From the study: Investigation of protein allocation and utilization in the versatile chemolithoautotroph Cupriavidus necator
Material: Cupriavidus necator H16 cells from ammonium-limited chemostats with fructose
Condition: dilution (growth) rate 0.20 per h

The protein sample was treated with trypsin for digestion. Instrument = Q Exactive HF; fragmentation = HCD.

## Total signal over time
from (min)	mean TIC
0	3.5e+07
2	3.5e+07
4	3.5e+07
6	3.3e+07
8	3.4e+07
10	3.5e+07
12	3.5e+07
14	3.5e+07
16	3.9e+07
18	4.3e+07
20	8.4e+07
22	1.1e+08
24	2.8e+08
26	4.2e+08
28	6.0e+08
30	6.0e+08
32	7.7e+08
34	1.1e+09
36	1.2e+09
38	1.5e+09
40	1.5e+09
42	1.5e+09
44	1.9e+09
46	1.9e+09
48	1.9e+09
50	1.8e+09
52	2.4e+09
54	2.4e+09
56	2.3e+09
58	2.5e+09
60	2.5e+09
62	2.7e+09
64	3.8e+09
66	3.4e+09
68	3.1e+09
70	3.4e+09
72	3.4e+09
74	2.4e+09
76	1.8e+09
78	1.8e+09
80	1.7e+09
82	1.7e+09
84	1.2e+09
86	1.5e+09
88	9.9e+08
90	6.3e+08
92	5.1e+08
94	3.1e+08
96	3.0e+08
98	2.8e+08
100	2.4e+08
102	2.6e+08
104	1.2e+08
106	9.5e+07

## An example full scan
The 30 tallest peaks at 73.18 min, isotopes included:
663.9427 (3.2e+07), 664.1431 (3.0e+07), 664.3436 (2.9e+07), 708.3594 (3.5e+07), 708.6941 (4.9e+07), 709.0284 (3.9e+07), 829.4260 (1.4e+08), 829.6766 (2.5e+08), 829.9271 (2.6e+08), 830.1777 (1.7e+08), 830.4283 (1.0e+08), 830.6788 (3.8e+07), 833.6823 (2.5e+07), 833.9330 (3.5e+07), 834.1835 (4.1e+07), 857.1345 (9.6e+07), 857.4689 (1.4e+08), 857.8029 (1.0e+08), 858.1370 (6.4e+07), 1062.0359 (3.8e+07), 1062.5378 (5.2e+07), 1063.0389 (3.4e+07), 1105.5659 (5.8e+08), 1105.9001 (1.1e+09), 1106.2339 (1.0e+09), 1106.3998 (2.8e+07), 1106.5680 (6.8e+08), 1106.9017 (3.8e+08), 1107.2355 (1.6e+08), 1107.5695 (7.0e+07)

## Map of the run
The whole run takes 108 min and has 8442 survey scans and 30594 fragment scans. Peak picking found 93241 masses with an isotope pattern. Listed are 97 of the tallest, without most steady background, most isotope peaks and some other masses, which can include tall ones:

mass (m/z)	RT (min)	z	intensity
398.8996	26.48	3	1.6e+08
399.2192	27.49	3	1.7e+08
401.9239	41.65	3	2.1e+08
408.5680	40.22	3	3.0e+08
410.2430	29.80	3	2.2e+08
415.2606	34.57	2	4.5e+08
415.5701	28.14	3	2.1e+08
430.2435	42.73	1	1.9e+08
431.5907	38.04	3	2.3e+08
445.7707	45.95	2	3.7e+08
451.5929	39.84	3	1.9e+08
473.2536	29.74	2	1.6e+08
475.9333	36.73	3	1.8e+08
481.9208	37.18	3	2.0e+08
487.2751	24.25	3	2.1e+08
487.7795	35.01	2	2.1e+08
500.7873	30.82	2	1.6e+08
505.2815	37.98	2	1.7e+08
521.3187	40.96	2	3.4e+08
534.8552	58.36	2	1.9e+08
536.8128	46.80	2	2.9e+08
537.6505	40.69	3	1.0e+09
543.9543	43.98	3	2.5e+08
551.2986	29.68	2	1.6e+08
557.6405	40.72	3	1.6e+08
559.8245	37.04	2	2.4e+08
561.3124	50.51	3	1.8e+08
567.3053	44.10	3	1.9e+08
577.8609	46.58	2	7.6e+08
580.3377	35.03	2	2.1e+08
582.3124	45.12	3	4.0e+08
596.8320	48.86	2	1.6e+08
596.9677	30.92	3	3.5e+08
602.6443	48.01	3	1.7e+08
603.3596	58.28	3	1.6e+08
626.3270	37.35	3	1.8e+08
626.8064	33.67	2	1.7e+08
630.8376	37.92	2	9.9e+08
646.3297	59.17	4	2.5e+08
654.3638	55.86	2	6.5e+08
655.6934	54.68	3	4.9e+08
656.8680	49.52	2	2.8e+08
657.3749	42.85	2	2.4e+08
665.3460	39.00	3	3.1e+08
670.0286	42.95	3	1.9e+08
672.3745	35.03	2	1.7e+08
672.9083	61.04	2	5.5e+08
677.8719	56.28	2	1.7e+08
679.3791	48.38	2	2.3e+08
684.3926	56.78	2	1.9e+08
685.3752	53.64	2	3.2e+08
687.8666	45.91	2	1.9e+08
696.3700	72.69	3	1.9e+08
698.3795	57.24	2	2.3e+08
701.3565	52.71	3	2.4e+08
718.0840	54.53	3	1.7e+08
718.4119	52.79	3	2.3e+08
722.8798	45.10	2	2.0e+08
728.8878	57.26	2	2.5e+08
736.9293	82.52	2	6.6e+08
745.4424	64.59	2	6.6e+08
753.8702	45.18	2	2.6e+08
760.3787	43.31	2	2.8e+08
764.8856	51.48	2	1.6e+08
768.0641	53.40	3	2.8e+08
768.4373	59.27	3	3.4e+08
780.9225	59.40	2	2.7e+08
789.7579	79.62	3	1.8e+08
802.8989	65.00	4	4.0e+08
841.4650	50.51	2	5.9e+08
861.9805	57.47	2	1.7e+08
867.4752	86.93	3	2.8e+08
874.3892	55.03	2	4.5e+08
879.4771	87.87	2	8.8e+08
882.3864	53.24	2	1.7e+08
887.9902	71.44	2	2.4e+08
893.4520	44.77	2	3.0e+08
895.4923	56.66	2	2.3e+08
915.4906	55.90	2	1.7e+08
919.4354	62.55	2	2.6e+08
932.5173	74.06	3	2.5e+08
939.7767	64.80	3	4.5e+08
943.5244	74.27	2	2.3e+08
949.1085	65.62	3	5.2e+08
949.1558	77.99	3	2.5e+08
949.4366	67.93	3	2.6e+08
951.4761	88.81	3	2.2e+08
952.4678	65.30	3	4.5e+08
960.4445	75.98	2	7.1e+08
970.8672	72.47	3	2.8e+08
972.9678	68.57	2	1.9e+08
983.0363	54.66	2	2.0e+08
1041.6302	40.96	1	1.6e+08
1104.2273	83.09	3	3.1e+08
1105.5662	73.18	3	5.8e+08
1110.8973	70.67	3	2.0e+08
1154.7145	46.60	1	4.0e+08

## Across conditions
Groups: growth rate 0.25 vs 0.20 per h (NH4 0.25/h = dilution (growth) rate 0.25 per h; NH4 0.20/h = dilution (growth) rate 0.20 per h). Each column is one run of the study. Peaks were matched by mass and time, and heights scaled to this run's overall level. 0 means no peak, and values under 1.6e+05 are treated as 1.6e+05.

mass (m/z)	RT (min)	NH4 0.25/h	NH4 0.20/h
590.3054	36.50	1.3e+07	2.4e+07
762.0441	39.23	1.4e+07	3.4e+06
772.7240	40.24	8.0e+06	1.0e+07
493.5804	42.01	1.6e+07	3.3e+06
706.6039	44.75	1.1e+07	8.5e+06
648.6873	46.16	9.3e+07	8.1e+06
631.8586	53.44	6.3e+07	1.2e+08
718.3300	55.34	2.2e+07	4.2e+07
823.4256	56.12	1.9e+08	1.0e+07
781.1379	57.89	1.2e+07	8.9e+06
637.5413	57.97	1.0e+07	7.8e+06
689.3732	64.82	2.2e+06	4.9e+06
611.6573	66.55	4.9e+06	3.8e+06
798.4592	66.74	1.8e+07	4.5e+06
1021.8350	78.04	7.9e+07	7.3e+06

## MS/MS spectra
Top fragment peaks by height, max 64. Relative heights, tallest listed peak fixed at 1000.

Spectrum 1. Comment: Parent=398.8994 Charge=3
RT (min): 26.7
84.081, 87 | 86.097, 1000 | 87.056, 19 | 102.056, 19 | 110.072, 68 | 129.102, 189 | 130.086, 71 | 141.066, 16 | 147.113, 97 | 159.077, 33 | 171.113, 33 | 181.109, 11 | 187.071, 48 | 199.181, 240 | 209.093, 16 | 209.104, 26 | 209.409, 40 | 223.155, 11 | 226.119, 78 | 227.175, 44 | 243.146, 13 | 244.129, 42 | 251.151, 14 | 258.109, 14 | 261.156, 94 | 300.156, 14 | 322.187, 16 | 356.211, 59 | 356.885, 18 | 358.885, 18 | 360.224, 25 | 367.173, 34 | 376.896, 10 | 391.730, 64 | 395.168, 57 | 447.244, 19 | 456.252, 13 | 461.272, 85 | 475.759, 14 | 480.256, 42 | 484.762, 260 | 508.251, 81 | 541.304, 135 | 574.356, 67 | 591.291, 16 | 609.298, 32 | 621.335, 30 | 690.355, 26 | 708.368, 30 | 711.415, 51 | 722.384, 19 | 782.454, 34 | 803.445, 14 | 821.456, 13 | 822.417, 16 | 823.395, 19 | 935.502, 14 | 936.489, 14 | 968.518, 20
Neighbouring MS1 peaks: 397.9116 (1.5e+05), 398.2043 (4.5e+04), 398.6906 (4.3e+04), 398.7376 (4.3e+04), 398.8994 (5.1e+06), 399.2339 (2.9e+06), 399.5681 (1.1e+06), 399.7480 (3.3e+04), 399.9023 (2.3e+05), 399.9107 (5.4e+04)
Peak labels: 147.113 = y1+ +K; 261.156 = y2+ +N; 360.224 = y3+ +V; 461.272 = y4+ +T; 574.356 = y5+ +I; 711.415 = y6+ +H; 356.211 = y6++; 782.454 = y7+ +A; 391.730 = y7++; 456.252 = y8++ +E; 968.518 = y9+ +G; 484.762 = y9++; 541.304 = y10++ +L; 227.175 = b2+ +IL; 621.335 = b6+; 129.102 = y1-H2O+; 130.086 = y1-NH3+; 243.146 = y2-H2O+; 244.129 = y2-NH3+; 447.244 = y8-H2O++; 475.759 = y9-H2O++; 199.181 = a2+; 159.077 = int GE-CO; 171.113 = int LG; 181.109 = int AH-CO; 187.071 = int GE; 209.104 = int AH; 223.155 = int HI-CO; 251.151 = int HI; 258.109 = int GEA; 300.156 = int LGE; 322.187 = int AHI; 395.168 = int GEAH; 84.081 = immonium K-NH3; 86.097 = immonium L/I; 87.056 = immonium N; 102.056 = immonium E; 110.072 = immonium H
Peptide call: ILGEAHITVNK [99%]

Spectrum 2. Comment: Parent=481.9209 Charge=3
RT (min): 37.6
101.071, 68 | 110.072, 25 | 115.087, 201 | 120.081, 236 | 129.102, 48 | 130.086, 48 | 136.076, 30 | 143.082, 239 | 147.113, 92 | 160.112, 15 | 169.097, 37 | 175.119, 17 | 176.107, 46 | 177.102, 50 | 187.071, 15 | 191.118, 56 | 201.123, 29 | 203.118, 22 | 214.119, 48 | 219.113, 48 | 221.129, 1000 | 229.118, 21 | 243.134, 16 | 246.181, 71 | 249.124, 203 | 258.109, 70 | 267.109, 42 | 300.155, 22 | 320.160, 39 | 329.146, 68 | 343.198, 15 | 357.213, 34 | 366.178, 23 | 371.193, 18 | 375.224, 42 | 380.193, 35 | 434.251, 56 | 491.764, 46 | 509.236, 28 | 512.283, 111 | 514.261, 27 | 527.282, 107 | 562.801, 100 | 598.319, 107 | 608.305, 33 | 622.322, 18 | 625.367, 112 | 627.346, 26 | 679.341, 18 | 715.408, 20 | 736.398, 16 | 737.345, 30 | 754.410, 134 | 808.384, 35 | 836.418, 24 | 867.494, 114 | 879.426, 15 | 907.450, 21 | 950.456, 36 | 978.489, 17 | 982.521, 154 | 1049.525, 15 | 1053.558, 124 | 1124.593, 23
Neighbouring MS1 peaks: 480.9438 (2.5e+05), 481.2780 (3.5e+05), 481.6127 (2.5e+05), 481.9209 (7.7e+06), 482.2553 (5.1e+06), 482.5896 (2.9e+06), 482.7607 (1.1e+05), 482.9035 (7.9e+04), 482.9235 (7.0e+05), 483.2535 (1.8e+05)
Peak labels: 147.113 = y1+ +K; 246.181 = y2+ +V; 375.224 = y3+ +E; 512.283 = y4+ +H; 625.367 = y5+ +L; 754.410 = y6+ +E; 867.494 = y7+ +L; 434.251 = y7++; 982.521 = y8+ +D; 491.764 = y8++; 1053.558 = y9+ +A; 527.282 = y9++; 1124.593 = y10+ +A; 562.801 = y10++; 598.319 = y11++ +A; 249.124 = b2+ +TF; 320.160 = b3+ +A; 129.102 = y1-H2O+; 130.086 = y1-NH3+; 357.213 = y3-H2O+; 736.398 = y6-H2O+; 221.129 = a2+; 115.087 = int AA-CO; 143.082 = int AA; 187.071 = int AD; 191.118 = int FA-CO; 201.123 = int DL-CO; 214.119 = int AAA; 219.113 = int FA; 229.118 = int DL; 243.134 = int LE; 258.109 = int AAD; 267.109 = int HE; 300.155 = int ADL; 329.146 = int AAAD; 366.178 = int HEV; 371.193 = int AADL; 380.193 = int ELH; 509.236 = int ELHE; 110.072 = immonium H; 120.081 = immonium F
Peptide call: TFAAADLELHEVK [99%]

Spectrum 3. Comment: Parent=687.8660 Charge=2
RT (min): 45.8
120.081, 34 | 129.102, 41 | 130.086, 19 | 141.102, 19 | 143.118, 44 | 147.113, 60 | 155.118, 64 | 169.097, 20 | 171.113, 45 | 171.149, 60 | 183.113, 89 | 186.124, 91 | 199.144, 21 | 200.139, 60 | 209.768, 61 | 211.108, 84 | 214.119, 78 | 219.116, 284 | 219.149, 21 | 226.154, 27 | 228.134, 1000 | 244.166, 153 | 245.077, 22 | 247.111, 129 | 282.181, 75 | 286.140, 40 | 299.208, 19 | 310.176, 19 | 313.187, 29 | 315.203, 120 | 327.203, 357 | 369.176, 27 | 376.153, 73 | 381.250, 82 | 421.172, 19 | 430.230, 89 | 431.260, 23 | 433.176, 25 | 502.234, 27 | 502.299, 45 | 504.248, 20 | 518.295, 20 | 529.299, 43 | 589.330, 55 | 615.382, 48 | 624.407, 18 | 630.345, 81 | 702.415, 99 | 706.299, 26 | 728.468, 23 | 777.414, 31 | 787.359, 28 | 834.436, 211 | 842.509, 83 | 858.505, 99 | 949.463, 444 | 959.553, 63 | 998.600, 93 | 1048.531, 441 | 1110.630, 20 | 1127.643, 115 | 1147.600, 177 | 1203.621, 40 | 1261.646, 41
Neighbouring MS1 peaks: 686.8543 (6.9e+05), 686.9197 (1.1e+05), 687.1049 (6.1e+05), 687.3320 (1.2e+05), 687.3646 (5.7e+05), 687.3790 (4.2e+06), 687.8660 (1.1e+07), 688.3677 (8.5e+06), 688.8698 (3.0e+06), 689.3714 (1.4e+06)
Peak labels: 147.113 = y1+ +K; 244.166 = y2+ +P; 315.203 = y3+ +A; 430.230 = y4+ +D; 529.299 = y5+ +V; 630.345 = y6+ +T; 777.414 = y7+ +F; 834.436 = y8+ +G; 949.463 = y9+ +D; 1048.531 = y10+ +V; 1147.600 = y11+ +V; 1261.646 = y12+ +N; 228.134 = b2+ +IN; 327.203 = b3+ +V; 129.102 = y1-H2O+; 130.086 = y1-NH3+; 226.154 = y2-H2O+; 211.108 = b2-NH3+; 310.176 = b3-NH3+; 200.139 = a2+; 299.208 = a3+; 141.102 = int AP-CO; 169.097 = int AP; 171.149 = int VV-CO; 186.124 = int NV-CO; 199.144 = int VV; 214.119 = int NV; 286.140 = int VDA; 313.187 = int NVV; 421.172 = int DGFT; 120.081 = immonium F
Peptide call: INVVDGFTVDAPK [99%]
Likely also present: M(ox)VEGVNILANAVK [z=2] - 247.111 = b2+; 376.153 = b3+; 431.260 = y4+; 433.176 = b4+; 502.299 = y5+; 615.382 = y6+; 728.468 = y7+; 842.509 = y8+; 998.600 = y10+; 1127.643 = y11+

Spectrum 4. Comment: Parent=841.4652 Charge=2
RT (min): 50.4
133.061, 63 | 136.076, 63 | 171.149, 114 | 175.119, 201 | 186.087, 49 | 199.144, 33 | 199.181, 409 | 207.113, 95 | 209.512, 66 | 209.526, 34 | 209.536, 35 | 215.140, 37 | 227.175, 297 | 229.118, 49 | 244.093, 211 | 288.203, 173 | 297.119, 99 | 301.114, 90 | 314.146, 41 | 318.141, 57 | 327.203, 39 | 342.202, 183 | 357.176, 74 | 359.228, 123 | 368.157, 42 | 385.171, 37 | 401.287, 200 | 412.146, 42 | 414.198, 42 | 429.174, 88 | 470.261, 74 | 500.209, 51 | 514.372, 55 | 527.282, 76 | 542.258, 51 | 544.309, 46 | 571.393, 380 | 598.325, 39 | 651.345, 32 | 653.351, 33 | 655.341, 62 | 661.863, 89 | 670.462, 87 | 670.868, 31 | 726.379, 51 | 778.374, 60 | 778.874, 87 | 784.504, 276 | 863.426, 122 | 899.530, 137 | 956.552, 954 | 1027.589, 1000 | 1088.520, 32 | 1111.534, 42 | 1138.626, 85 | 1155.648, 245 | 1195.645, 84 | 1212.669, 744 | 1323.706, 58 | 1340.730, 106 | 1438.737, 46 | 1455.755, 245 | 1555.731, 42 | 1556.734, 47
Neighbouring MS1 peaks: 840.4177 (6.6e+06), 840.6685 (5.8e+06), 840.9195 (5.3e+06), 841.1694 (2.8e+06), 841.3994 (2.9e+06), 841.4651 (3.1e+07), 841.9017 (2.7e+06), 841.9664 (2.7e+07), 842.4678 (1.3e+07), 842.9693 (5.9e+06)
Peak labels: 175.119 = y1+ +R; 288.203 = y2+ +L; 401.287 = y3+ +L; 514.372 = y4+ +L; 571.393 = y5+ +G; 670.462 = y6+ +V; 784.504 = y7+ +N; 899.530 = y8+ +D; 956.552 = y9+ +G; 1027.589 = y10+ +A; 1155.648 = y11+ +Q; 1212.669 = y12+ +G; 1340.730 = y13+ +Q; 670.868 = y13++; 1455.755 = y14+ +D; 227.175 = b2+ +LL; 342.202 = b3+ +D; 470.261 = b4+ +Q; 527.282 = b5+ +G; 655.341 = b6+ +Q; 726.379 = b7+ +A; 1111.534 = b11+; 1138.626 = y11-NH3+; 1195.645 = y12-NH3+; 598.325 = y12-NH3++; 1323.706 = y13-NH3+; 661.863 = y13-H2O++; 1438.737 = y14-NH3+; 199.181 = a2+; 186.087 = int QG; 229.118 = int LD; 244.093 = int DQ; 301.114 = int DQG; 314.146 = int QGQ; 357.176 = int LDQ; 414.198 = int LDQG; 429.174 = int DQGQ
Peptide call: LLDQGQAGDNVGLLLR [99%]
Likely also present: VVQFLVSHPMVESVSYPELESHPDYELAR [z=4] - 199.144 = b2+; 327.203 = b3+; 651.345 = y5+; 863.426 = y7+; 1555.731 = y13+

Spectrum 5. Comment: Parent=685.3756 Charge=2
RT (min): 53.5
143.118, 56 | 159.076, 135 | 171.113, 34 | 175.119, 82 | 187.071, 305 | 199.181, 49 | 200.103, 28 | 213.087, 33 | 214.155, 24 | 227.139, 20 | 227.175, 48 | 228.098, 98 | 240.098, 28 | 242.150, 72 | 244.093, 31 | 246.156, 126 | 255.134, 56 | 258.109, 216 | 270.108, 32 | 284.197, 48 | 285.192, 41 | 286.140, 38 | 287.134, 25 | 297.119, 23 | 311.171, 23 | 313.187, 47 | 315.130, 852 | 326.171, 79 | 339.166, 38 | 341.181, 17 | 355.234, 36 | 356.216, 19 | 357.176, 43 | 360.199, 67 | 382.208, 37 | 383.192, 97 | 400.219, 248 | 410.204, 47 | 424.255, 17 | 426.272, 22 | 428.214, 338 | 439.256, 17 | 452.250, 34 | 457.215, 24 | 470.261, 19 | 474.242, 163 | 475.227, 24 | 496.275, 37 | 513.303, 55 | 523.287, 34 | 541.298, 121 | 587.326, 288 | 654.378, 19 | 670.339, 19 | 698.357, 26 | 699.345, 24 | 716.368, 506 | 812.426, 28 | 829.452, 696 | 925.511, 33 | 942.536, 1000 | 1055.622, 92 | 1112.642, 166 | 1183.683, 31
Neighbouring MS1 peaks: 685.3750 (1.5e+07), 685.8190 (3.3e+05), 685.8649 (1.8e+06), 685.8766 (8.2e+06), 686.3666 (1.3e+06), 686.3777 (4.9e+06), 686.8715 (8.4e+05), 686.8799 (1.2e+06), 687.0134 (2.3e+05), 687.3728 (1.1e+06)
Peak labels: 175.119 = y1+ +R; 246.156 = y2+ +A; 360.199 = y3+ +N; 474.242 = y4+ +N; 587.326 = y5+ +I; 716.368 = y6+ +E; 829.452 = y7+ +L; 942.536 = y8+ +L; 1055.622 = y9+ +I; 1112.642 = y10+ +G; 1183.683 = y11+ +A; 187.071 = b2+ +DA; 258.109 = b3+ +A; 315.130 = b4+ +G; 428.214 = b5+ +I; 541.298 = b6+ +L; 654.378 = b7+ +L; 457.215 = y4-NH3+; 698.357 = y6-H2O+; 699.345 = y6-NH3+; 812.426 = y7-NH3+; 925.511 = y8-NH3+; 240.098 = b3-H2O+; 297.119 = b4-H2O+; 410.204 = b5-H2O+; 523.287 = b6-H2O+; 159.076 = a2+; 287.134 = a4+; 400.219 = a5+; 513.303 = a6+; 143.118 = int GI-CO; 171.113 = int GI; 199.181 = int IL-CO; 200.103 = int AAG; 227.175 = int IL; 242.150 = int AGI; 284.197 = int GIL; 313.187 = int AAGI; 339.166 = int EIN-H2O; 355.234 = int AGIL; 356.216 = int LLE; 357.176 = int EIN; 470.261 = int LEIN
Peptide call: DAAGILLEINNAR [99%]

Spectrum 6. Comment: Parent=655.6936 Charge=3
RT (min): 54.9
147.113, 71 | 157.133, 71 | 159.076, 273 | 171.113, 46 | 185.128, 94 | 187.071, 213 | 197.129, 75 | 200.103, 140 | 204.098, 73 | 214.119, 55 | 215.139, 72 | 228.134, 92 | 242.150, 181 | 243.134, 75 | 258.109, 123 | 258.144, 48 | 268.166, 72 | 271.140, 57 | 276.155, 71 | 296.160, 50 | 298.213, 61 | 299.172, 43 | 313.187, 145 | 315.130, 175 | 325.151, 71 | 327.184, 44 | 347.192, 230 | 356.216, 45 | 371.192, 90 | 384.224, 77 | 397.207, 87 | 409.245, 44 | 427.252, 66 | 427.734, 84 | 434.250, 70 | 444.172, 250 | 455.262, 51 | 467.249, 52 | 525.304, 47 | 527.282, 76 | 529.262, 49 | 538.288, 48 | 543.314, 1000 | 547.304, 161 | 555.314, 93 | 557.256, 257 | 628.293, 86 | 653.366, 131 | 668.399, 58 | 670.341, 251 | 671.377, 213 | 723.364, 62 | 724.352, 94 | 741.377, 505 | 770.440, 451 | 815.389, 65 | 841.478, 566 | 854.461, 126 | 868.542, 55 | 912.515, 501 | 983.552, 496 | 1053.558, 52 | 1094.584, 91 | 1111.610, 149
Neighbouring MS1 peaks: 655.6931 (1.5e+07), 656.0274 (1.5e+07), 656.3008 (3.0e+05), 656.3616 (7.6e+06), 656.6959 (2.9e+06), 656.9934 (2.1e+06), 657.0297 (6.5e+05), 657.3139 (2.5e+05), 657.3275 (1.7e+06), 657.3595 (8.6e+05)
Peak labels: 147.113 = y1+ +K; 276.155 = y2+ +E; 347.192 = y3+ +A; 543.314 = y5+ +PV; 671.377 = y6+ +Q; 770.440 = y7+ +V; 841.478 = y8+ +A; 912.515 = y9+ +A; 983.552 = y10+ +A; 1111.610 = y11+ +Q; 187.071 = b2+ +DA; 315.130 = b3+ +Q; 444.172 = b4+ +E; 557.256 = b5+ +L; 670.341 = b6+ +L; 741.377 = b7+ +A; 854.461 = b8+ +I; 1053.558 = b10+ +QA; 258.144 = y2-H2O+; 525.304 = y5-H2O+; 653.366 = y6-H2O+; 327.184 = y6-H2O++; 1094.584 = y11-NH3+; 547.304 = y11-H2O++; 723.364 = b7-H2O+; 724.352 = b7-NH3+; 159.076 = a2+; 529.262 = a5+; 157.133 = int LA-CO; 171.113 = int AV; 185.128 = int LA; 197.129 = int PV; 200.103 = int AQ; 214.119 = int AAA; 215.139 = int EL-CO; 228.134 = int VQ; 242.150 = int IQ; 243.134 = int EL; 258.109 = int QE; 268.166 = int PVA; 271.140 = int QAA; 298.213 = int LLA; 299.172 = int AVQ; 313.187 = int AIQ; 356.216 = int ELL; 371.192 = int QEL; 384.224 = int AIQA; 397.207 = int PVAE; 427.252 = int ELLA
Peptide call: DAQELLAIQAAAVQPVAEK [99%]

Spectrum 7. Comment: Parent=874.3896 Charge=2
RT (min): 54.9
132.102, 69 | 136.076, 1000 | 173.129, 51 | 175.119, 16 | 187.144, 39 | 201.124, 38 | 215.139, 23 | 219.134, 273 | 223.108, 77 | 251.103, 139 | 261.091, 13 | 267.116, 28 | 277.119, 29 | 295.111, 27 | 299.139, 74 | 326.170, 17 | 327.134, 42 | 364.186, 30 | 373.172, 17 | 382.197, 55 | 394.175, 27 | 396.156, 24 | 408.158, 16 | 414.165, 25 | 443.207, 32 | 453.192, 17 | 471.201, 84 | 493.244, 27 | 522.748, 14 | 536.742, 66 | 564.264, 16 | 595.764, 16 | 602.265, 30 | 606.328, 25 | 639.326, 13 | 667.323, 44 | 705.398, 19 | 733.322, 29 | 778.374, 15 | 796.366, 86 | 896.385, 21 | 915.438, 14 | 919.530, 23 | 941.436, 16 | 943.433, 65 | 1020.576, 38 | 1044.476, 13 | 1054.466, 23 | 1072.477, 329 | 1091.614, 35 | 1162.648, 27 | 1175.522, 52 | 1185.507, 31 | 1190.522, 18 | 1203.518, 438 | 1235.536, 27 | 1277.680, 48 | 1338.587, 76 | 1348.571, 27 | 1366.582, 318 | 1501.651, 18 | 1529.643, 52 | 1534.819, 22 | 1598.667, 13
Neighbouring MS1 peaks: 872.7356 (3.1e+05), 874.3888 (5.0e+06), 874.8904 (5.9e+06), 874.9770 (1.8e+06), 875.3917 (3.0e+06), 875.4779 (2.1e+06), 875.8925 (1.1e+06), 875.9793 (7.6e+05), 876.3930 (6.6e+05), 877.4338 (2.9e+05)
Peak labels: 132.102 = y1+ +L; 219.134 = y2+ +S; 382.197 = y3+ +Y; 471.201 = b4+; 667.323 = b6+ +PV; 796.366 = b7+ +E; 943.433 = b8+ +F; 1072.477 = b9+ +E; 536.742 = b9++; 1203.518 = b10+ +M; 602.265 = b10++; 1366.582 = b11+ +Y; 1529.643 = b12+ +Y; 201.124 = y2-H2O+; 364.186 = y3-H2O+; 453.192 = b4-H2O+; 1054.466 = b9-H2O+; 1185.507 = b10-H2O+; 1348.571 = b11-H2O+; 1598.667 = b13-H2O+; 443.207 = a4+; 639.326 = a6+; 915.438 = a8+; 1044.476 = a9+; 1175.522 = a10+; 1338.587 = a11+; 1501.651 = a12+; 223.108 = int YS-CO; 251.103 = int YS; 261.091 = int EM; 267.116 = int MY-CO; 277.119 = int EF; 295.111 = int MY; 299.139 = int YY-CO; 326.170 = int PVE; 327.134 = int YY; 396.156 = int YYS-H2O; 408.158 = int FEM; 414.165 = int YYS; 733.322 = int PVEFEM; 136.076 = immonium Y
Peptide call: MTTHPVEFEMYYSL [99%]

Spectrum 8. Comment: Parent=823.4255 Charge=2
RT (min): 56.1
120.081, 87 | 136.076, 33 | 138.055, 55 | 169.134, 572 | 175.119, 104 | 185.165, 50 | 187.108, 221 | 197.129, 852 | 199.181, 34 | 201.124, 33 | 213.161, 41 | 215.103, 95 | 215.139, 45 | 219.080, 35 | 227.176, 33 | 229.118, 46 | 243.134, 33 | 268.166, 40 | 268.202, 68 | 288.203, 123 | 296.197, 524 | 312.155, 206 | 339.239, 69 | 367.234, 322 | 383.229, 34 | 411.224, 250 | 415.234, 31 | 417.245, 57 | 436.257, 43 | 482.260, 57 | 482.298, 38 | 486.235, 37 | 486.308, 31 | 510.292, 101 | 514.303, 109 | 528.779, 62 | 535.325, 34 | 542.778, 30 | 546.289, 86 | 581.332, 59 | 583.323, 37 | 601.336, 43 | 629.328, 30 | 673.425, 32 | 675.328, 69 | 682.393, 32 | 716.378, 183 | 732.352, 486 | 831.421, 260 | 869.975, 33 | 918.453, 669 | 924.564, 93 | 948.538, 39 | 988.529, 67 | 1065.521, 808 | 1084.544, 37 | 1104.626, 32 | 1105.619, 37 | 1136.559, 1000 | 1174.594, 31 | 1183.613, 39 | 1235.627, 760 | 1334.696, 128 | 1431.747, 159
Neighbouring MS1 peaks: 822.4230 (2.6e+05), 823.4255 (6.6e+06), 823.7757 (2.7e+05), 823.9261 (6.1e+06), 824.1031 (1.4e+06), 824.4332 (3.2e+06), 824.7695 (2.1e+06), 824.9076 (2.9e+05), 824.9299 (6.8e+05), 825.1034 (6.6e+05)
Peak labels: 175.119 = y1+ +R; 288.203 = y2+ +L; 417.245 = y3+ +E; 546.289 = y4+ +E; 675.328 = y5+ +E; 732.352 = y6+ +G; 831.421 = y7+ +V; 918.453 = y8+ +S; 1065.521 = y9+ +F; 1136.559 = y10+ +A; 1235.627 = y11+ +V; 1334.696 = y12+ +V; 1431.747 = y13+ +P; 716.378 = y13++; 215.103 = b2+ +DV; 312.155 = b3+ +P; 411.224 = b4+ +V; 510.292 = b5+ +V; 581.332 = b6+ +A; 187.108 = a2+; 383.229 = a4+; 482.298 = a5+; 169.134 = int VP-CO; 197.129 = int VP; 215.139 = int EL-CO; 243.134 = int EL; 296.197 = int VPV; 367.234 = int PVVA; 514.303 = int PVVAF; 601.336 = int PVVAFS; 120.081 = immonium F
Peptide call: DVPVVAFSVGEEELR [99%]

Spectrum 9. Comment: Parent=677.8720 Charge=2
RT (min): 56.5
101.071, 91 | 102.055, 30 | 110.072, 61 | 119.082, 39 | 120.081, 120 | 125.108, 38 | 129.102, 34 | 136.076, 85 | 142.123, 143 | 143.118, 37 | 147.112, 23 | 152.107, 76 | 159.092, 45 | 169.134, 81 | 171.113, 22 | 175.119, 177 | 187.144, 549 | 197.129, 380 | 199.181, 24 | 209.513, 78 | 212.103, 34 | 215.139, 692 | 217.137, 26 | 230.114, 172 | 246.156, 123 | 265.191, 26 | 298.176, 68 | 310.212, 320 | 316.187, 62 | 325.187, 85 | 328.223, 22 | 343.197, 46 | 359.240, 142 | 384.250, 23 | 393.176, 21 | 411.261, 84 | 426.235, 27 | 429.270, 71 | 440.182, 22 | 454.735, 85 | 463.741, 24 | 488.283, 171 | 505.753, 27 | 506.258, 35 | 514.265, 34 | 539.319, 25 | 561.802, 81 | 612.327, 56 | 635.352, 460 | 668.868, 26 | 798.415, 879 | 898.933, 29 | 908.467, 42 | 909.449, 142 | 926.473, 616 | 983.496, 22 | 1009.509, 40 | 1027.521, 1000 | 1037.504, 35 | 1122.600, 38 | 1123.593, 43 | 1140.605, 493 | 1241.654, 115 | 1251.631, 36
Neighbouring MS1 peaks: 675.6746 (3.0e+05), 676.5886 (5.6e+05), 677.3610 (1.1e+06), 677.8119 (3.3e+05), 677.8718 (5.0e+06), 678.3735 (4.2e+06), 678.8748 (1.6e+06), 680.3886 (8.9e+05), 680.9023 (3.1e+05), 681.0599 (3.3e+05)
Peak labels: 175.119 = y1+ +R; 246.156 = y2+ +A; 359.240 = y3+ +L; 488.283 = y4+ +E; 635.352 = y5+ +F; 798.415 = y6+ +Y; 926.473 = y7+ +Q; 463.741 = y7++; 1027.521 = y8+ +T; 514.265 = y8++; 1140.605 = y9+ +L; 1241.654 = y10+ +T; 215.139 = b2+ +LT; 328.223 = b3+ +L; 429.270 = b4+ +T; 908.467 = y7-H2O+; 909.449 = y7-NH3+; 454.735 = y7-H2O++; 1009.509 = y8-H2O+; 505.753 = y8-NH3++; 1122.600 = y9-H2O+; 561.802 = y9-H2O++; 612.327 = y10-H2O++; 197.129 = b2-H2O+; 310.212 = b3-H2O+; 411.261 = b4-H2O+; 539.319 = b5-H2O+; 187.144 = a2+; 668.868 = parent-H2O++; 212.103 = int TQ-H2O; 230.114 = int TQ; 298.176 = int TLT-H2O; 316.187 = int TLT; 325.187 = int LTQ-H2O; 343.197 = int LTQ; 393.176 = int TQY; 440.182 = int YFE; 506.258 = int LTQY; 101.071 = immonium Q; 102.055 = immonium E; 120.081 = immonium F; 136.076 = immonium Y
Peptide call: LTLTQYFELAR [99%]

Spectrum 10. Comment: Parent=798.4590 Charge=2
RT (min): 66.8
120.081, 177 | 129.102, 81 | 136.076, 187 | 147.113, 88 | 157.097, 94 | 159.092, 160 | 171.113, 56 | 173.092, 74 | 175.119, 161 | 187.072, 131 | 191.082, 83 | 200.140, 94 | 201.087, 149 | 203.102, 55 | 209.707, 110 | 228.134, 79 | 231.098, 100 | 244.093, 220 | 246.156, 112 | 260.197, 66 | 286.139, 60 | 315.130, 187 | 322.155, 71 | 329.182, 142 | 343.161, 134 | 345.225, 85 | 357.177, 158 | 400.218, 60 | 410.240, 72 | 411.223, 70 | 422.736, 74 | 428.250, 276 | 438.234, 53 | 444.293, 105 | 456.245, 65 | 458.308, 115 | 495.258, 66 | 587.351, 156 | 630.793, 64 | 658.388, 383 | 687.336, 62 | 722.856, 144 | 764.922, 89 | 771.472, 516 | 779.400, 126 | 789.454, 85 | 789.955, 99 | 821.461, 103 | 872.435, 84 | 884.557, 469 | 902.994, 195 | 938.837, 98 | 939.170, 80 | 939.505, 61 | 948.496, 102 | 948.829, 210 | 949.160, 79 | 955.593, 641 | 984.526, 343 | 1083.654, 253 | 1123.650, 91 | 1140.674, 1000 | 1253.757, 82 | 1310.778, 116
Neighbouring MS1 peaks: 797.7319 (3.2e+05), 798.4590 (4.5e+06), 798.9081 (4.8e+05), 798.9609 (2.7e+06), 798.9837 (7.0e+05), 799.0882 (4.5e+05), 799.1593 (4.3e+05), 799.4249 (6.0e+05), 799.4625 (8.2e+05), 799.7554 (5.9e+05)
Peak labels: 175.119 = y1+ +R; 246.156 = y2+ +A; 345.225 = y3+ +V; 458.308 = y4+ +L; 587.351 = y5+ +E; 658.388 = y6+ +A; 771.472 = y7+ +L; 884.557 = y8+ +L; 955.593 = y9+ +A; 1083.654 = y10+ +Q; 1140.674 = y11+ +G; 1253.757 = y12+ +L; 1310.778 = y13+ +G; 157.097 = b2+ +VG; 286.139 = b3+ +E; 343.161 = b4+ +G; 456.245 = b5+ +L; 1123.650 = y11-NH3+; 438.234 = b5-H2O+; 495.258 = b6-H2O+; 129.102 = a2+; 428.250 = a5+; 789.454 = parent-H2O++; 171.113 = int GL; 173.092 = int AE-CO; 187.072 = int GE; 201.087 = int AE; 228.134 = int GLG; 244.093 = int GEG; 357.177 = int GEGL; 789.955 = parent-H2O++ isotope
Peptide call: VGEGLGQALLAELVAR [99%]

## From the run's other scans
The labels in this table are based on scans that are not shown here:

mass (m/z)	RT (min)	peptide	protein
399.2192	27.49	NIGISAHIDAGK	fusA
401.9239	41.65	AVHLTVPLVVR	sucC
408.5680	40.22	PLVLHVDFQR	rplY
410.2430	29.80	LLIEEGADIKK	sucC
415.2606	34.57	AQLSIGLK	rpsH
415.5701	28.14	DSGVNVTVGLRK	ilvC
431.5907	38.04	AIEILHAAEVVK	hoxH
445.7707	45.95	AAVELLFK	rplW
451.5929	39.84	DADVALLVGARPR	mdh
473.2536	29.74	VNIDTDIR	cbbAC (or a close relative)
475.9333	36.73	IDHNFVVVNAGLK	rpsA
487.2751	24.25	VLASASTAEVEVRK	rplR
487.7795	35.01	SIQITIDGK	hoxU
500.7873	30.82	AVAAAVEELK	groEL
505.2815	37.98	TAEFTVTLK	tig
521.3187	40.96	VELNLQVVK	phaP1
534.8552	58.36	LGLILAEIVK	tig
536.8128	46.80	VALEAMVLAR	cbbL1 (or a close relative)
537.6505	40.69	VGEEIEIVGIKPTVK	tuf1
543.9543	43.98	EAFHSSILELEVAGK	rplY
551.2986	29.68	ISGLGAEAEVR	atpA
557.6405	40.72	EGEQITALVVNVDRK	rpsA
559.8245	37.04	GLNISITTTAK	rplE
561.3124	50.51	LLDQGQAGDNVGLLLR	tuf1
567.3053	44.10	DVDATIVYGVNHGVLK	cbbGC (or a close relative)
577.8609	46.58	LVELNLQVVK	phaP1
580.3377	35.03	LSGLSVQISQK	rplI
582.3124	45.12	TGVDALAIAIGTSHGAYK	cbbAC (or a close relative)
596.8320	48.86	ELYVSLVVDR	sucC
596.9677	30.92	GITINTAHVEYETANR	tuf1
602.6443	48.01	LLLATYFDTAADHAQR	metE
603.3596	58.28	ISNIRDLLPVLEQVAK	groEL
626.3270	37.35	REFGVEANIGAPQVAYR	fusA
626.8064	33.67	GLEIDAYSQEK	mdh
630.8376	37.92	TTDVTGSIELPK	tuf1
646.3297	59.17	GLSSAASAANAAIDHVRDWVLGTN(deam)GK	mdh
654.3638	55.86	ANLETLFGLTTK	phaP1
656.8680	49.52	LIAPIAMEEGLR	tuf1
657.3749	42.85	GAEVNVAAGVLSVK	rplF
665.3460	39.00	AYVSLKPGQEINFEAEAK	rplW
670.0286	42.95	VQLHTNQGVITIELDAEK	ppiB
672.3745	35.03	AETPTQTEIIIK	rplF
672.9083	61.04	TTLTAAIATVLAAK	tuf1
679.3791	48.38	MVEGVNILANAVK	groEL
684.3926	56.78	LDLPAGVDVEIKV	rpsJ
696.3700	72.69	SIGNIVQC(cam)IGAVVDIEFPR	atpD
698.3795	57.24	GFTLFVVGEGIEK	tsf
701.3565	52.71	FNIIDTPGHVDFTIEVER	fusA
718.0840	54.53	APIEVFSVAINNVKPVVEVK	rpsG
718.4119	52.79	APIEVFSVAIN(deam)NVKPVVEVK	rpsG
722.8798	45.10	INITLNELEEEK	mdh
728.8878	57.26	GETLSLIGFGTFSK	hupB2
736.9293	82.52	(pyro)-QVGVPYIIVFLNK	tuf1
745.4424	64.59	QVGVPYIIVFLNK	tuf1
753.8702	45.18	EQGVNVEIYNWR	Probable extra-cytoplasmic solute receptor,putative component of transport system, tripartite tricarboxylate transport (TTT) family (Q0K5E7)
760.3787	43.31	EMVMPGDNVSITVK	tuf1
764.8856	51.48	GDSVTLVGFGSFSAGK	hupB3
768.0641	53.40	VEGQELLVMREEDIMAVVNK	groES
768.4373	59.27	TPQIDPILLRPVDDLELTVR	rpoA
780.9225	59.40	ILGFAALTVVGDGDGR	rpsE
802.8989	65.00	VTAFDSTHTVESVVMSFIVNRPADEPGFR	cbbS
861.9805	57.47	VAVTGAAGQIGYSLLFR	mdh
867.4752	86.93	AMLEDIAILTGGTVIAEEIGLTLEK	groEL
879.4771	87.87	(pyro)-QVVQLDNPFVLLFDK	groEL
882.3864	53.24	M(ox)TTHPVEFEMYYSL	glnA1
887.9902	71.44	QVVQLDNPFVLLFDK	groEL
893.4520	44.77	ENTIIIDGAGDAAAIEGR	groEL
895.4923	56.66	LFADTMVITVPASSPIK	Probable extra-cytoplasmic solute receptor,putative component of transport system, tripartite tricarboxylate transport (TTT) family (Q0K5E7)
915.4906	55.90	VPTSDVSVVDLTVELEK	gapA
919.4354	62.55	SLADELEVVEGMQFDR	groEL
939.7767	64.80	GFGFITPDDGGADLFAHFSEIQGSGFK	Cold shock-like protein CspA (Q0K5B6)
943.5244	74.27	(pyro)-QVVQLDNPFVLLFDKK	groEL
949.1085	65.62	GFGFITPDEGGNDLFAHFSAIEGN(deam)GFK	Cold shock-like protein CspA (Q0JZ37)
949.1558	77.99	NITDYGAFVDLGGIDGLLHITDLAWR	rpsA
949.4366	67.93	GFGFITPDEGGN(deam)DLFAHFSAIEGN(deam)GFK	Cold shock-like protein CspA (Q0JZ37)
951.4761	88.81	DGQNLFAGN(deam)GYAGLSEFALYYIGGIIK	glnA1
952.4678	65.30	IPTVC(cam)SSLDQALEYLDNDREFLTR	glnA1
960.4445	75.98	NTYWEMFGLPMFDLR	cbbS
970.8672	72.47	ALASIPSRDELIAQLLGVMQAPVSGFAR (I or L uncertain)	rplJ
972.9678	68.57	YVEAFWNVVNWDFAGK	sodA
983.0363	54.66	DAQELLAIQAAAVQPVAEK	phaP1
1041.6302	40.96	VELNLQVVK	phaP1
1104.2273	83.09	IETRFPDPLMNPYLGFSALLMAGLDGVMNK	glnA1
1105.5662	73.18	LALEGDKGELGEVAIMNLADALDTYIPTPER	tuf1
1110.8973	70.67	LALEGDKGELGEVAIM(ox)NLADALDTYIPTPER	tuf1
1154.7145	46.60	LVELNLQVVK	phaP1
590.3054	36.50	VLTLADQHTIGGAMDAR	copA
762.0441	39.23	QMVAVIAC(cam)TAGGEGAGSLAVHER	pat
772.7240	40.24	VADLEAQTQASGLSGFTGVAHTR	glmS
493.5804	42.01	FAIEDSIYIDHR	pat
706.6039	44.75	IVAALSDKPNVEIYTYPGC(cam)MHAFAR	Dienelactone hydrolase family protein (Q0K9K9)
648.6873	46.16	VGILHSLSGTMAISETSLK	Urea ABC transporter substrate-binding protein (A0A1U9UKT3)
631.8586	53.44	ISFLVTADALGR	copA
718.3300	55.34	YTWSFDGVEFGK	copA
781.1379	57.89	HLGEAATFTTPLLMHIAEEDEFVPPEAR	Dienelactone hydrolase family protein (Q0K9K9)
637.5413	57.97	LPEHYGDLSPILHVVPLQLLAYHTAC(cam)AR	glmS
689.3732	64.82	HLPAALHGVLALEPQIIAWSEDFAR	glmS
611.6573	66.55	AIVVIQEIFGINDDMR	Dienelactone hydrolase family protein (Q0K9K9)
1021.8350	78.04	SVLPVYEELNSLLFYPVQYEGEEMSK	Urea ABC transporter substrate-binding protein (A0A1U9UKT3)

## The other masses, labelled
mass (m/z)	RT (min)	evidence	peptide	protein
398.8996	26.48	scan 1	ILGEAHITVNK	glyA
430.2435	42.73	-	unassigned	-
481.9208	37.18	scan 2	TFAAADLELHEVK	fliC
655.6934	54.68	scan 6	DAQELLAIQAAAVQPVAEK	phaP1
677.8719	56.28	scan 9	LTLTQYFELAR	metE
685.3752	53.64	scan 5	DAAGILLEINNAR	cbbS
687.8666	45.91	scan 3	INVVDGFTVDAPK	rplD
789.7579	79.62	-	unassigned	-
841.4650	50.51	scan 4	LLDQGQAGDNVGLLLR	tuf1
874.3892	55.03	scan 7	MTTHPVEFEMYYSL	glnA1
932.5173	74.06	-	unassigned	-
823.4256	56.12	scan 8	DVPVVAFSVGEEELR	Urea ABC transporter substrate-binding protein (A0A1U9UKT3)
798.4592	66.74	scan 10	VGEGLGQALLAELVAR	pat

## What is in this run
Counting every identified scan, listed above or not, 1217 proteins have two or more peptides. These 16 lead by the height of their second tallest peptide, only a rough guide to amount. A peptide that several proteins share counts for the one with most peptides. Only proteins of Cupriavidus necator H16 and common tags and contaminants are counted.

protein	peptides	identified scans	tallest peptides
Elongation factor Tu (tuf1, Q0K5Z9)	60	382	1.0e+09 9.9e+08 6.6e+08
Phasin (phaP1, Q0KBV4)	22	160	7.6e+08 6.5e+08 4.9e+08
Glutamine synthetase (glnA1, Q0K990)	50	291	4.5e+08 4.5e+08 3.1e+08
Ribulose bisphosphate carboxylase small subunit, plasmid (cbbS, Q59102)	14	85	7.1e+08 4.0e+08 3.2e+08
Chaperonin GroEL (groEL, Q0KDR7)	57	544	8.8e+08 3.6e+08 3.0e+08
Large ribosomal subunit protein uL23 (rplW, Q0K621)	7	32	3.7e+08 3.1e+08 9.3e+07
Large ribosomal subunit protein bL25 (rplY, Q0KEP9)	13	54	3.0e+08 2.5e+08 6.5e+07
Large ribosomal subunit protein uL10 (rplJ, Q0K604)	17	43	2.8e+08 2.5e+08 1.2e+08
Probable extra-cytoplasmic solute receptor,putative component of transport system, tripartite tricarboxylate transport (TTT) family (H16_A3718, Q0K5E7)	24	85	2.6e+08 2.3e+08 1.4e+08
Succinate--CoA ligase [ADP-forming] subunit beta (sucC, Q0KE75)	32	110	2.2e+08 2.1e+08 1.6e+08
Malate dehydrogenase (mdh, Q0K8F5)	30	100	2.5e+08 2.0e+08 1.9e+08
Elongation factor G (fusA, Q0K611)	53	172	2.4e+08 1.8e+08 1.7e+08
30S ribosomal protein S1 (rpsA, Q0KDH6)	45	155	2.5e+08 1.8e+08 1.6e+08
5-methyltetrahydropteroyltriglutamate--homocysteine methyltransferase (metE, Q0K0V6)	53	153	1.7e+08 1.7e+08 1.5e+08
Trigger factor (tig, Q0KBK5)	21	49	1.9e+08 1.7e+08 4.4e+07
Large ribosomal subunit protein uL6 (rplF, Q0K634)	11	38	2.4e+08 1.7e+08 6.9e+07

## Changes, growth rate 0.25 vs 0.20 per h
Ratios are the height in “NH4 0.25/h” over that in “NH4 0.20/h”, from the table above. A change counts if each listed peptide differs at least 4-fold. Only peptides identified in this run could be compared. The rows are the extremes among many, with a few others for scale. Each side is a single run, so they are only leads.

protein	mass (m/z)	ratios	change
Urea ABC transporter substrate-binding protein (BJN34_05700, A0A1U9UKT3)	823.4256, 648.6873, 1021.8350	19, 11, 11	up in NH4 0.25/h
N-acetyltransferase family protein (pat, Q0K5S7)	798.4592, 762.0441, 493.5804	4, 4.1, 4.8	up in NH4 0.25/h
Dienelactone hydrolase family protein (H16_A2215, Q0K9K9)	781.1379, 706.6039, 611.6573	1.3, 1.3, 1.3	no clear difference
Glutamine--fructose-6-phosphate aminotransferase [isomerizing] (glmS, Q0KF06)	772.7240, 637.5413, 689.3732	0.8, 1.3, 0.45	no clear difference
Copper resistance protein A, multi-copper oxidase (copA, Q0JZ57)	631.8586, 718.3300, 590.3054	0.53, 0.52, 0.54	no clear difference

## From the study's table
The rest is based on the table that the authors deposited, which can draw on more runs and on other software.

== Cupriavidus necator H16 proteome across four substrate limitations and five chemostat growth rates [1-121 of 1214] ==

Cupriavidus necator H16 is a soil bacterium that can grow on sugars and organic acids, or autotrophically by fixing CO2 through the Calvin–Benson–Bassham cycle with hydrogen or formate as the energy source. Here cells were grown in chemostats limited by fructose, formate, succinate or ammonium, the last with fructose in excess. At steady state the dilution rate equals the growth rate, which was raised stepwise from 0.05 to 0.25 per hour. Whole-cell protein was measured by label-free LC-MS/MS.

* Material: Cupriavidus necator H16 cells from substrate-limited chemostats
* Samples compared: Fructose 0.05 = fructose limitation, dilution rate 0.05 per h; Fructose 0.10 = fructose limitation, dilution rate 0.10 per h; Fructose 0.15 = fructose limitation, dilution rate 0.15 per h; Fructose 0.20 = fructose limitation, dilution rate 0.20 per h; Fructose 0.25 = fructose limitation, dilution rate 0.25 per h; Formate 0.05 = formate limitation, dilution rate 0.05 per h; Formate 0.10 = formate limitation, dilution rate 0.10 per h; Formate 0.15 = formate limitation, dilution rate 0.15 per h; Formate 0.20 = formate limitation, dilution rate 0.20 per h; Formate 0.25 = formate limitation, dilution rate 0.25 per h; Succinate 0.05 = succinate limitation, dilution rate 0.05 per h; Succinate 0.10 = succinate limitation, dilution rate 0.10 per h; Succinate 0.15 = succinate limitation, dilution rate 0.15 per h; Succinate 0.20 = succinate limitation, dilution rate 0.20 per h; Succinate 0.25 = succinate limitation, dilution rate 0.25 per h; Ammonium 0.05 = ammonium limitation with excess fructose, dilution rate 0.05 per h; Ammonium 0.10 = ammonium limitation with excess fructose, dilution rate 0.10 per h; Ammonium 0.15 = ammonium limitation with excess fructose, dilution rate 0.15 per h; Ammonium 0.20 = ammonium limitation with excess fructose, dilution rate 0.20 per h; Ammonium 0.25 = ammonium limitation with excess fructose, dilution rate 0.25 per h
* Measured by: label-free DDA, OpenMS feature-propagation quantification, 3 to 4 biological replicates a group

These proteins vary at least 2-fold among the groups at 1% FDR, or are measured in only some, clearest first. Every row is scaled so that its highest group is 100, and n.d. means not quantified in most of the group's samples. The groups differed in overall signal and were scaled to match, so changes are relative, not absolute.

Symbol	Protein name	Fructose 0.05	Fructose 0.10	Fructose 0.15	Fructose 0.20	Fructose 0.25	Formate 0.05	Formate 0.10	Formate 0.15	Formate 0.20	Formate 0.25	Succinate 0.05	Succinate 0.10	Succinate 0.15	Succinate 0.20	Succinate 0.25	Ammonium 0.05	Ammonium 0.10	Ammonium 0.15	Ammonium 0.20	Ammonium 0.25
fdsG	Formate dehydrogenase subunit gamma	<1	<1	<1	<1	<1	70	74	100	68	75	<1	<1	<1	<1	<1	<1	<1	<1	<1	<1
ssuB	Aliphatic sulfonates import ATP-binding protein SsuB	<1	n.d.	<1	<1	<1	35	54	71	43	76	55	65	69	75	100	<1	<1	<1	<1	2
phaP4	Phasin (PHA-granule associated protein)	100	36	18	5	5	32	20	8	4	5	80	27	14	7	2	47	22	10	6	5
fdsD	Formate dehydrogenase	<1	3	2	3	2	75	72	100	67	85	2	1	3	3	2	3	2	1	1	2
fdsB	Formate dehydrogenase beta subunit	2	3	2	4	3	38	72	92	90	100	3	4	3	3	4	3	3	3	3	3
nagB	Glucosamine-6-phosphate deaminase	48	100	89	69	49	6	5	5	4	5	4	4	4	4	4	6	5	4	9	8
H16_A1957	MSMEG_0572 family nitrogen starvation response protein	<1	2	1	<1	2	2	<1	<1	<1	<1	<1	2	<1	<1	<1	100	41	17	6	11
hoxU	NAD-reducing hydrogenase HoxS subunit gamma	100	79	60	16	20	53	49	32	42	39	60	47	36	20	1	35	23	34	18	19
rpmG	Large ribosomal subunit protein bL33	<1	2	3	2	3	1	2	4	10	18	<1	<1	<1	<1	2	4	94	77	100	77
frcB	ABC transporter	100	98	72	57	53	5	8	5	5	4	6	4	5	4	5	47	69	50	55	47
H16_B2432	Type VI secretion system tube protein Hcp	100	98	61	23	18	39	24	6	4	7	52	43	29	13	9	17	63	48	13	20
H16_B2423	Periplasmic solute binding protein	100	48	20	4	3	9	9	2	1	2	17	13	7	2	1	14	34	21	4	4
frcR	ROK family protein	41	57	78	72	91	12	9	10	9	10	8	7	9	14	12	30	45	71	100	89
zwf2	Glucose-6-phosphate 1-dehydrogenase	36	50	38	38	73	6	6	8	7	7	4	5	7	8	17	22	33	60	100	70
phaP3	Phasin (PHA-granule associated protein)	12	8	21	52	46	4	6	13	13	13	40	65	86	100	25	32	41	52	59	54
hoxI	Cyclic nucleotide-binding domain-containing protein	100	61	36	10	13	73	45	36	28	29	76	59	32	11	2	35	42	31	18	18
nagA	N-acetylglucosamine-6-phosphate deacetylase	46	100	77	60	59	6	8	8	6	7	7	6	7	9	10	6	7	4	5	4
edd1	Phosphogluconate dehydratase	45	52	75	99	100	14	14	18	17	15	13	14	19	17	16	46	72	86	92	98
H16_B0794	TRAP-type transporter, periplasmic component	100	22	14	5	4	34	9	7	4	5	53	15	7	5	4	3	5	4	2	4
tssB	Type VI secretion system contractile sheath small subunit	100	66	36	12	9	27	25	3	2	3	38	37	26	6	1	18	35	26	10	4
H16_B1950	2-aminoethylphosphonate ABC transporter substrate-binding protein	19	16	10	10	13	16	11	7	7	5	14	11	14	8	3	100	68	27	24	16
fdhE	Protein FdhE homolog	5	5	5	6	10	60	62	100	78	98	6	5	3	5	3	12	8	10	5	6
H16_B2451	Porin	4	n.d.	<1	n.d.	3	7	10	19	49	39	10	9	20	100	54	n.d.	<1	<1	2	n.d.
metE	5-methyltetrahydropteroyltriglutamate--homocysteine methyltransferase	21	42	49	50	60	9	26	27	48	52	16	43	62	89	100	8	14	23	20	20
H16_A2820	Uncharacterized conserved protein	<1	2	8	3	5	39	36	47	100	74	44	48	59	23	23	42	24	22	16	32
H16_B0983	Probable extra-cytoplasmic solute receptor	5	8	6	7	6	6	6	7	7	6	5	6	6	6	6	100	79	41	18	20
fdsA	Formate dehydrogenase subunit alpha	6	10	8	10	9	56	78	89	100	80	11	9	11	8	9	6	9	6	6	5
clpC2	ATP-dependent Clp protease ATP-binding subunit	7	7	7	23	19	79	67	67	49	49	44	23	19	15	8	100	56	37	18	21
fbp2	Fructose-1,6-bisphosphatase class 1 2	4	7	6	10	19	27	54	72	100	86	15	16	15	9	5	16	16	22	16	14
H16_B1208	Endoribonuclease	31	22	45	56	43	9	8	7	8	7	7	5	6	5	9	36	63	76	57	100
cbbTC	Transketolase, chromosomal	8	8	9	24	29	35	48	64	95	100	17	22	20	16	8	37	44	47	29	26
H16_B1210	Transcriptional regulator	56	62	81	83	100	19	9	15	12	13	8	10	13	8	14	59	67	84	100	99
H16_A1474	ABC-type transporter, periplasmic component: PepT family	9	6	5	6	9	7	5	3	5	5	8	6	5	3	3	100	56	27	20	19
H16_B0105	Ferredoxin	100	12	6	7	5	42	22	4	2	3	47	23	6	2	3	22	12	7	8	6
cbbGC	Glyceraldehyde-3-phosphate dehydrogenase, chromosomal	5	7	7	25	31	43	62	96	100	85	29	19	21	13	7	28	52	50	26	25
H16_B1943	Alpha/beta hydrolase	100	26	13	9	7	39	22	11	7	11	68	30	18	14	8	41	15	9	8	7
H16_B2498	Intracellular protease/amidase	100	38	24	17	14	53	28	14	11	9	58	28	17	12	5	35	24	16	20	12
H16_B1381	Uncharacterized protein	9	8	6	14	8	100	60	36	28	30	61	25	20	10	8	60	41	24	10	9
nagF	phosphoenolpyruvate--protein phosphotransferase	36	87	100	61	52	8	10	10	13	10	7	10	10	9	12	10	9	12	14	11
fdoH	Formate dehydrogenase beta subunit	3	17	23	31	27	42	64	80	100	91	4	11	5	8	10	56	45	31	54	33
cbbKP	Phosphoglycerate kinase, plasmid	13	10	11	18	23	41	54	69	100	87	25	24	19	12	5	33	53	46	24	24
H16_B0329	LysR family transcriptional regulator	28	87	67	45	11	55	56	63	54	86	52	74	77	80	100	2	<1	4	2	3
coxG1	Carbon monoxide dehydrogenase	100	25	21	9	7	47	19	7	7	7	52	19	17	11	3	33	24	12	8	9
cbbL2	Ribulose bisphosphate carboxylase large chain, plasmid	8	9	10	24	30	31	51	65	100	84	21	20	19	8	3	36	38	56	46	34
H16_A1508	C4-dicarboxylate ABC transporter substrate-binding protein	15	11	9	3	4	14	10	6	4	7	16	12	12	8	6	100	46	21	6	11
hoxF	NAD-reducing hydrogenase HoxS subunit alpha	100	63	45	14	23	61	51	40	37	50	54	41	32	27	3	39	31	35	26	26
kdgK	2-Keto-3-deoxygluconate kinase	65	54	72	65	74	20	18	13	13	13	13	12	11	15	19	41	51	61	100	77
H16_B2402	DUF3606 domain-containing protein	100	11	9	5	4	29	9	5	4	4	36	14	8	4	1	14	17	5	4	4
H16_B1405	Carboxymuconolactone decarboxylase family protein	49	21	11	7	5	100	41	20	14	15	57	27	15	12	5	46	23	14	8	9
hoxG	Uptake hydrogenase large subunit	100	60	52	14	23	36	29	26	39	33	52	64	48	22	3	20	26	33	35	27
gntK	Gluconokinase	58	79	93	100	87	15	13	11	8	8	12	10	10	10	5	32	59	74	92	88
H16_B0099	LysR family transcriptional regulator	<1	1	5	<1	2	10	29	30	100	34	12	21	17	7	20	60	15	43	42	54
frcK	Carbohydrate kinase	97	100	79	62	49	8	10	12	7	13	9	8	8	15	14	38	45	48	42	43
H16_B2476	Outer membrane receptor, TonB dependent	1	4	1	5	2	52	100	71	59	73	44	57	62	64	92	4	n.d.	19	3	4
eda	2-dehydro-3-deoxy-phosphogluconate aldolase	80	48	78	60	49	21	11	7	5	7	19	11	10	6	4	38	46	100	84	98
cbbAC	Fructose-bisphosphate aldolase, chromosomal	12	12	15	27	38	55	75	84	98	100	36	30	30	15	5	88	80	64	23	22
H16_A0357	ABC transporter ATP-binding protein	4	4	5	8	8	9	5	7	6	7	8	4	5	8	8	56	100	67	18	18
hoxH	NAD-reducing hydrogenase HoxS subunit beta	100	82	56	15	24	60	57	51	56	52	67	66	51	32	5	33	38	53	33	32
H16_B2125	Probable extra-cytoplasmic solute receptor	17	9	25	100	41	9	9	9	8	13	10	10	10	14	45	6	2	3	4	7
lysM	Potassium binding protein Kbp	100	52	33	10	12	52	30	16	11	11	44	24	13	6	5	26	14	11	8	17
H16_B0777	Flavoprotein FAD oxidoreductase	7	5	10	20	35	47	63	85	100	97	30	23	20	17	9	46	45	42	36	40
H16_B0050	Phosphoribosyltransferase	100	31	13	4	5	61	18	7	3	3	68	26	11	4	2	35	26	11	7	13
hoxW	Hydrogenase maturation protease	60	100	53	7	18	55	57	58	44	43	73	78	68	42	4	19	30	39	24	20
H16_A1520	ABC-type transporter, periplasmic component: HAAT family	100	53	53	19	17	70	48	22	17	14	92	54	42	34	6	17	9	13	14	18
ureA	Urease subunit gamma	1	3	2	1	2	3	2	2	1	3	2	2	2	3	2	12	100	42	14	12
glnK	Nitrogen regulatory protein PII	10	7	7	8	7	11	7	6	7	7	8	7	7	7	6	23	100	59	18	14
thiJ	DJ-1/PfpI family protein	16	32	32	26	48	22	33	62	38	24	8	8	12	9	7	45	100	67	68	73
cbbTP	Transketolase, plasmid	11	11	9	12	20	46	62	89	87	100	30	31	32	22	7	32	38	54	24	19
PHG350	Type IV pilus biogenesis protein PilP	5	7	5	7	8	<1	1	2	2	3	2	3	2	2	7	5	14	31	100	51
hypB2	Hydrogenase maturation factor HypB	69	100	71	13	18	42	46	59	48	49	49	54	35	25	2	23	33	41	26	21
tssC	Type VI secretion system contractile sheath large subunit	83	100	51	17	35	34	31	6	7	7	46	52	43	13	6	29	64	59	13	10
H16_A2161	Universal stress protein	100	11	12	9	6	25	9	4	5	4	25	11	5	3	1	14	12	9	14	12
rpe2	Ribulose-phosphate 3-epimerase 2	10	8	10	12	20	90	89	85	83	83	61	49	32	19	6	100	63	43	34	28
H16_A1658	Transcriptional regulator, LysR-family	<1	7	5	3	5	13	17	13	9	12	18	30	25	100	61	2	14	9	6	10
H16_A0993	Membrane protein	100	76	63	34	24	14	16	13	7	5	40	42	28	20	15	32	22	23	23	27
H16_B0410	Porin	21	15	14	26	40	12	10	19	17	25	2	2	<1	5	8	100	61	51	51	81
zwf1	Glucose-6-phosphate 1-dehydrogenase	37	89	96	100	83	5	6	7	8	9	33	53	63	92	24	17	8	23	21	27
H16_A1843	Uncharacterized protein	4	7	7	6	3	5	8	2	4	4	11	16	12	22	100	<1	<1	1	3	3
glnA1	Glutamine synthetase	13	13	22	24	27	12	19	20	20	24	15	16	21	25	29	32	100	83	71	63
H16_A2960	PepSY domain-containing protein	32	43	51	77	77	1	4	2	3	5	11	21	33	36	100	3	n.d.	8	13	7
cfxP	Phosphoribulokinase, chromosomal	7	7	10	11	14	42	51	73	87	100	16	14	12	9	7	12	12	24	18	14
H16_B2491	DUF427 domain-containing protein	100	38	22	14	5	79	34	12	6	4	71	30	10	11	1	54	42	15	12	8
fliC	Flagellin	27	28	43	13	68	6	6	8	14	8	15	37	62	100	57	8	64	67	69	68
H16_A3660	ABC transporter substrate-binding protein	38	37	38	26	24	73	58	36	34	29	100	97	68	62	7	23	33	37	23	33
cbbKC	Phosphoglycerate kinase, chromosomal	13	13	16	24	30	34	50	69	100	93	26	22	25	16	11	56	88	81	28	28
nosD	Putative copper binding periplasmic protein	12	15	68	62	59	3	10	5	30	41	<1	11	5	14	100	5	28	14	23	17
H16_A0088	FOG: TPR repeat, SEL1 subfamily	6	10	12	2	6	46	72	86	77	100	26	60	50	50	47	11	11	16	6	11
nagE	Protein-N(Pi)-phosphohistidine-sugar phosphotransferase II ABC, N-acetylglucosamine-specific	40	100	66	61	63	6	6	7	10	9	8	3	4	5	4	5	8	4	2	2
hydA	D-hydantoinase	8	<1	5	6	16	3	3	4	2	2	3	1	4	2	4	100	23	21	26	18
H16_B1748	CoA transferase	2	3	3	5	4	42	50	100	47	44	13	15	19	23	42	4	8	8	6	5
pyk3	Pyruvate kinase	6	6	6	14	14	65	56	100	58	85	17	13	19	15	7	39	23	22	8	12
H16_A0496	DUF5666 domain-containing protein	100	67	37	12	7	23	10	3	3	4	42	30	17	10	4	15	16	8	3	7
hmp	Flavohemoprotein	15	17	30	79	55	14	17	32	97	81	11	12	20	71	100	18	13	16	13	19
rpe1	Ribulose-phosphate 3-epimerase 1	2	4	3	15	13	52	56	74	62	72	26	18	15	9	7	100	56	42	6	12
H16_B1805	Dehydrogenase	2	n.d.	n.d.	23	n.d.	16	30	30	64	45	39	91	70	58	100	n.d.	7	1	36	n.d.
cbbZC	Phosphoglycolate phosphatase, chromosomal	2	3	3	25	26	30	49	53	52	100	17	14	15	22	6	24	24	33	8	14
H16_A0359	ABC-type transporter, periplasmic component: NitT family	20	14	16	21	19	18	10	14	13	19	12	13	13	12	17	100	98	55	27	23
H16_B1984	SDR family oxidoreductase	100	17	21	8	10	67	33	15	9	19	57	23	15	9	5	77	46	21	12	14
H16_B1504	Uncharacterized protein	23	100	59	30	35	2	4	3	2	3	4	6	3	3	4	55	24	23	30	37
livK2	ABC-type transporter, periplasmic component: HAAT family	30	25	21	22	22	41	26	18	18	17	31	32	19	14	5	100	74	60	55	36
cbbB	FdhF/YdeP family oxidoreductase	14	8	13	22	31	100	76	61	80	68	18	20	17	11	12	50	46	30	25	22
phaZ2	D-(-)-3-hydroxybutyrate oligomer hydrolase	8	13	34	100	25	2	4	9	12	8	7	8	12	24	87	8	7	5	13	12
ansA	Asparaginase	34	18	31	25	20	100	42	22	19	17	40	30	31	26	7	8	13	23	13	18
fdoG	Formate dehydrogenase alpha subunit	10	17	12	12	18	56	61	76	100	100	21	15	15	13	10	33	24	27	22	19
H16_B1597	GTP cyclohydrolase	22	27	13	15	17	15	21	9	9	11	28	19	16	9	10	64	100	87	43	43
H16_A0689	Ornithine cyclodeaminase	100	15	60	89	97	40	46	40	63	69	24	37	46	43	48	5	4	6	4	10
fdhD	Sulfur carrier protein FdhD	5	11	9	5	22	29	65	100	97	94	2	6	3	2	2	17	13	16	20	9
groELb	60 kDa chaperonin	4	5	6	5	14	43	68	100	58	74	37	26	39	22	16	51	18	49	7	10
H16_B1211	Amino acid aldolase or racemase	73	98	94	100	83	33	25	21	16	18	30	24	24	24	20	46	56	78	81	83
ggt2c	Gamma-glutamyltransferase 2	18	10	13	24	24	8	11	15	10	8	14	14	10	11	6	100	74	35	29	28
livG3	ABC transporter ATP-binding protein	4	<1	12	15	23	71	75	68	48	75	58	65	73	48	45	77	100	56	29	61
H16_A1323	Lipase helper protein	21	48	47	59	32	10	20	27	18	29	28	42	82	88	100	6	7	10	6	7
H16_A0960	Uncharacterized protein	70	57	34	17	13	90	51	32	17	15	100	65	35	29	7	67	34	23	10	21
PHG264	Hemerythrin domain-containing protein	10	9	18	100	69	9	12	24	76	75	9	12	14	30	91	8	10	13	18	13
hoxM	Hydrogenase expression/formation protein HoxM	100	54	43	14	19	44	45	31	33	36	67	58	60	42	4	46	59	50	29	20
H16_B1757	ATP-grasp domain-containing protein	6	13	12	14	14	44	44	100	50	67	11	9	12	12	5	21	25	14	15	9
H16_B1793	Probable extra-cytoplasmic solute receptor	29	16	11	4	5	78	48	31	17	18	100	40	32	14	1	54	11	17	5	4
fliH	Flagellar assembly protein FliH	6	16	20	100	11	n.d.	n.d.	2	<1	n.d.	5	6	7	17	41	4	19	17	7	14
tssL	Outer membrane protein, OmpA/MotB-family	36	52	69	55	100	12	17	20	30	28	13	18	17	25	43	10	2	4	2	8
bfr3	Bacterioferritin	72	40	29	18	20	37	22	24	23	27	43	26	28	17	6	100	50	39	27	28
acnB	Aconitate hydratase B	17	21	23	96	100	15	16	20	24	24	15	23	33	34	70	30	54	62	53	58

The soluble formate dehydrogenase subunits (fdsA, fdsB, fdsD, fdsG) and the accessory protein FdhE are high only in formate-limited cells. The fructose ABC transporter FrcB and the Entner–Doudoroff enzymes Zwf2 and Edd1 are high in both fructose-limited and ammonium-limited cultures, which all grew on fructose, while a nitrogen starvation response protein and the urease accessory protein UreF peak under ammonium limitation.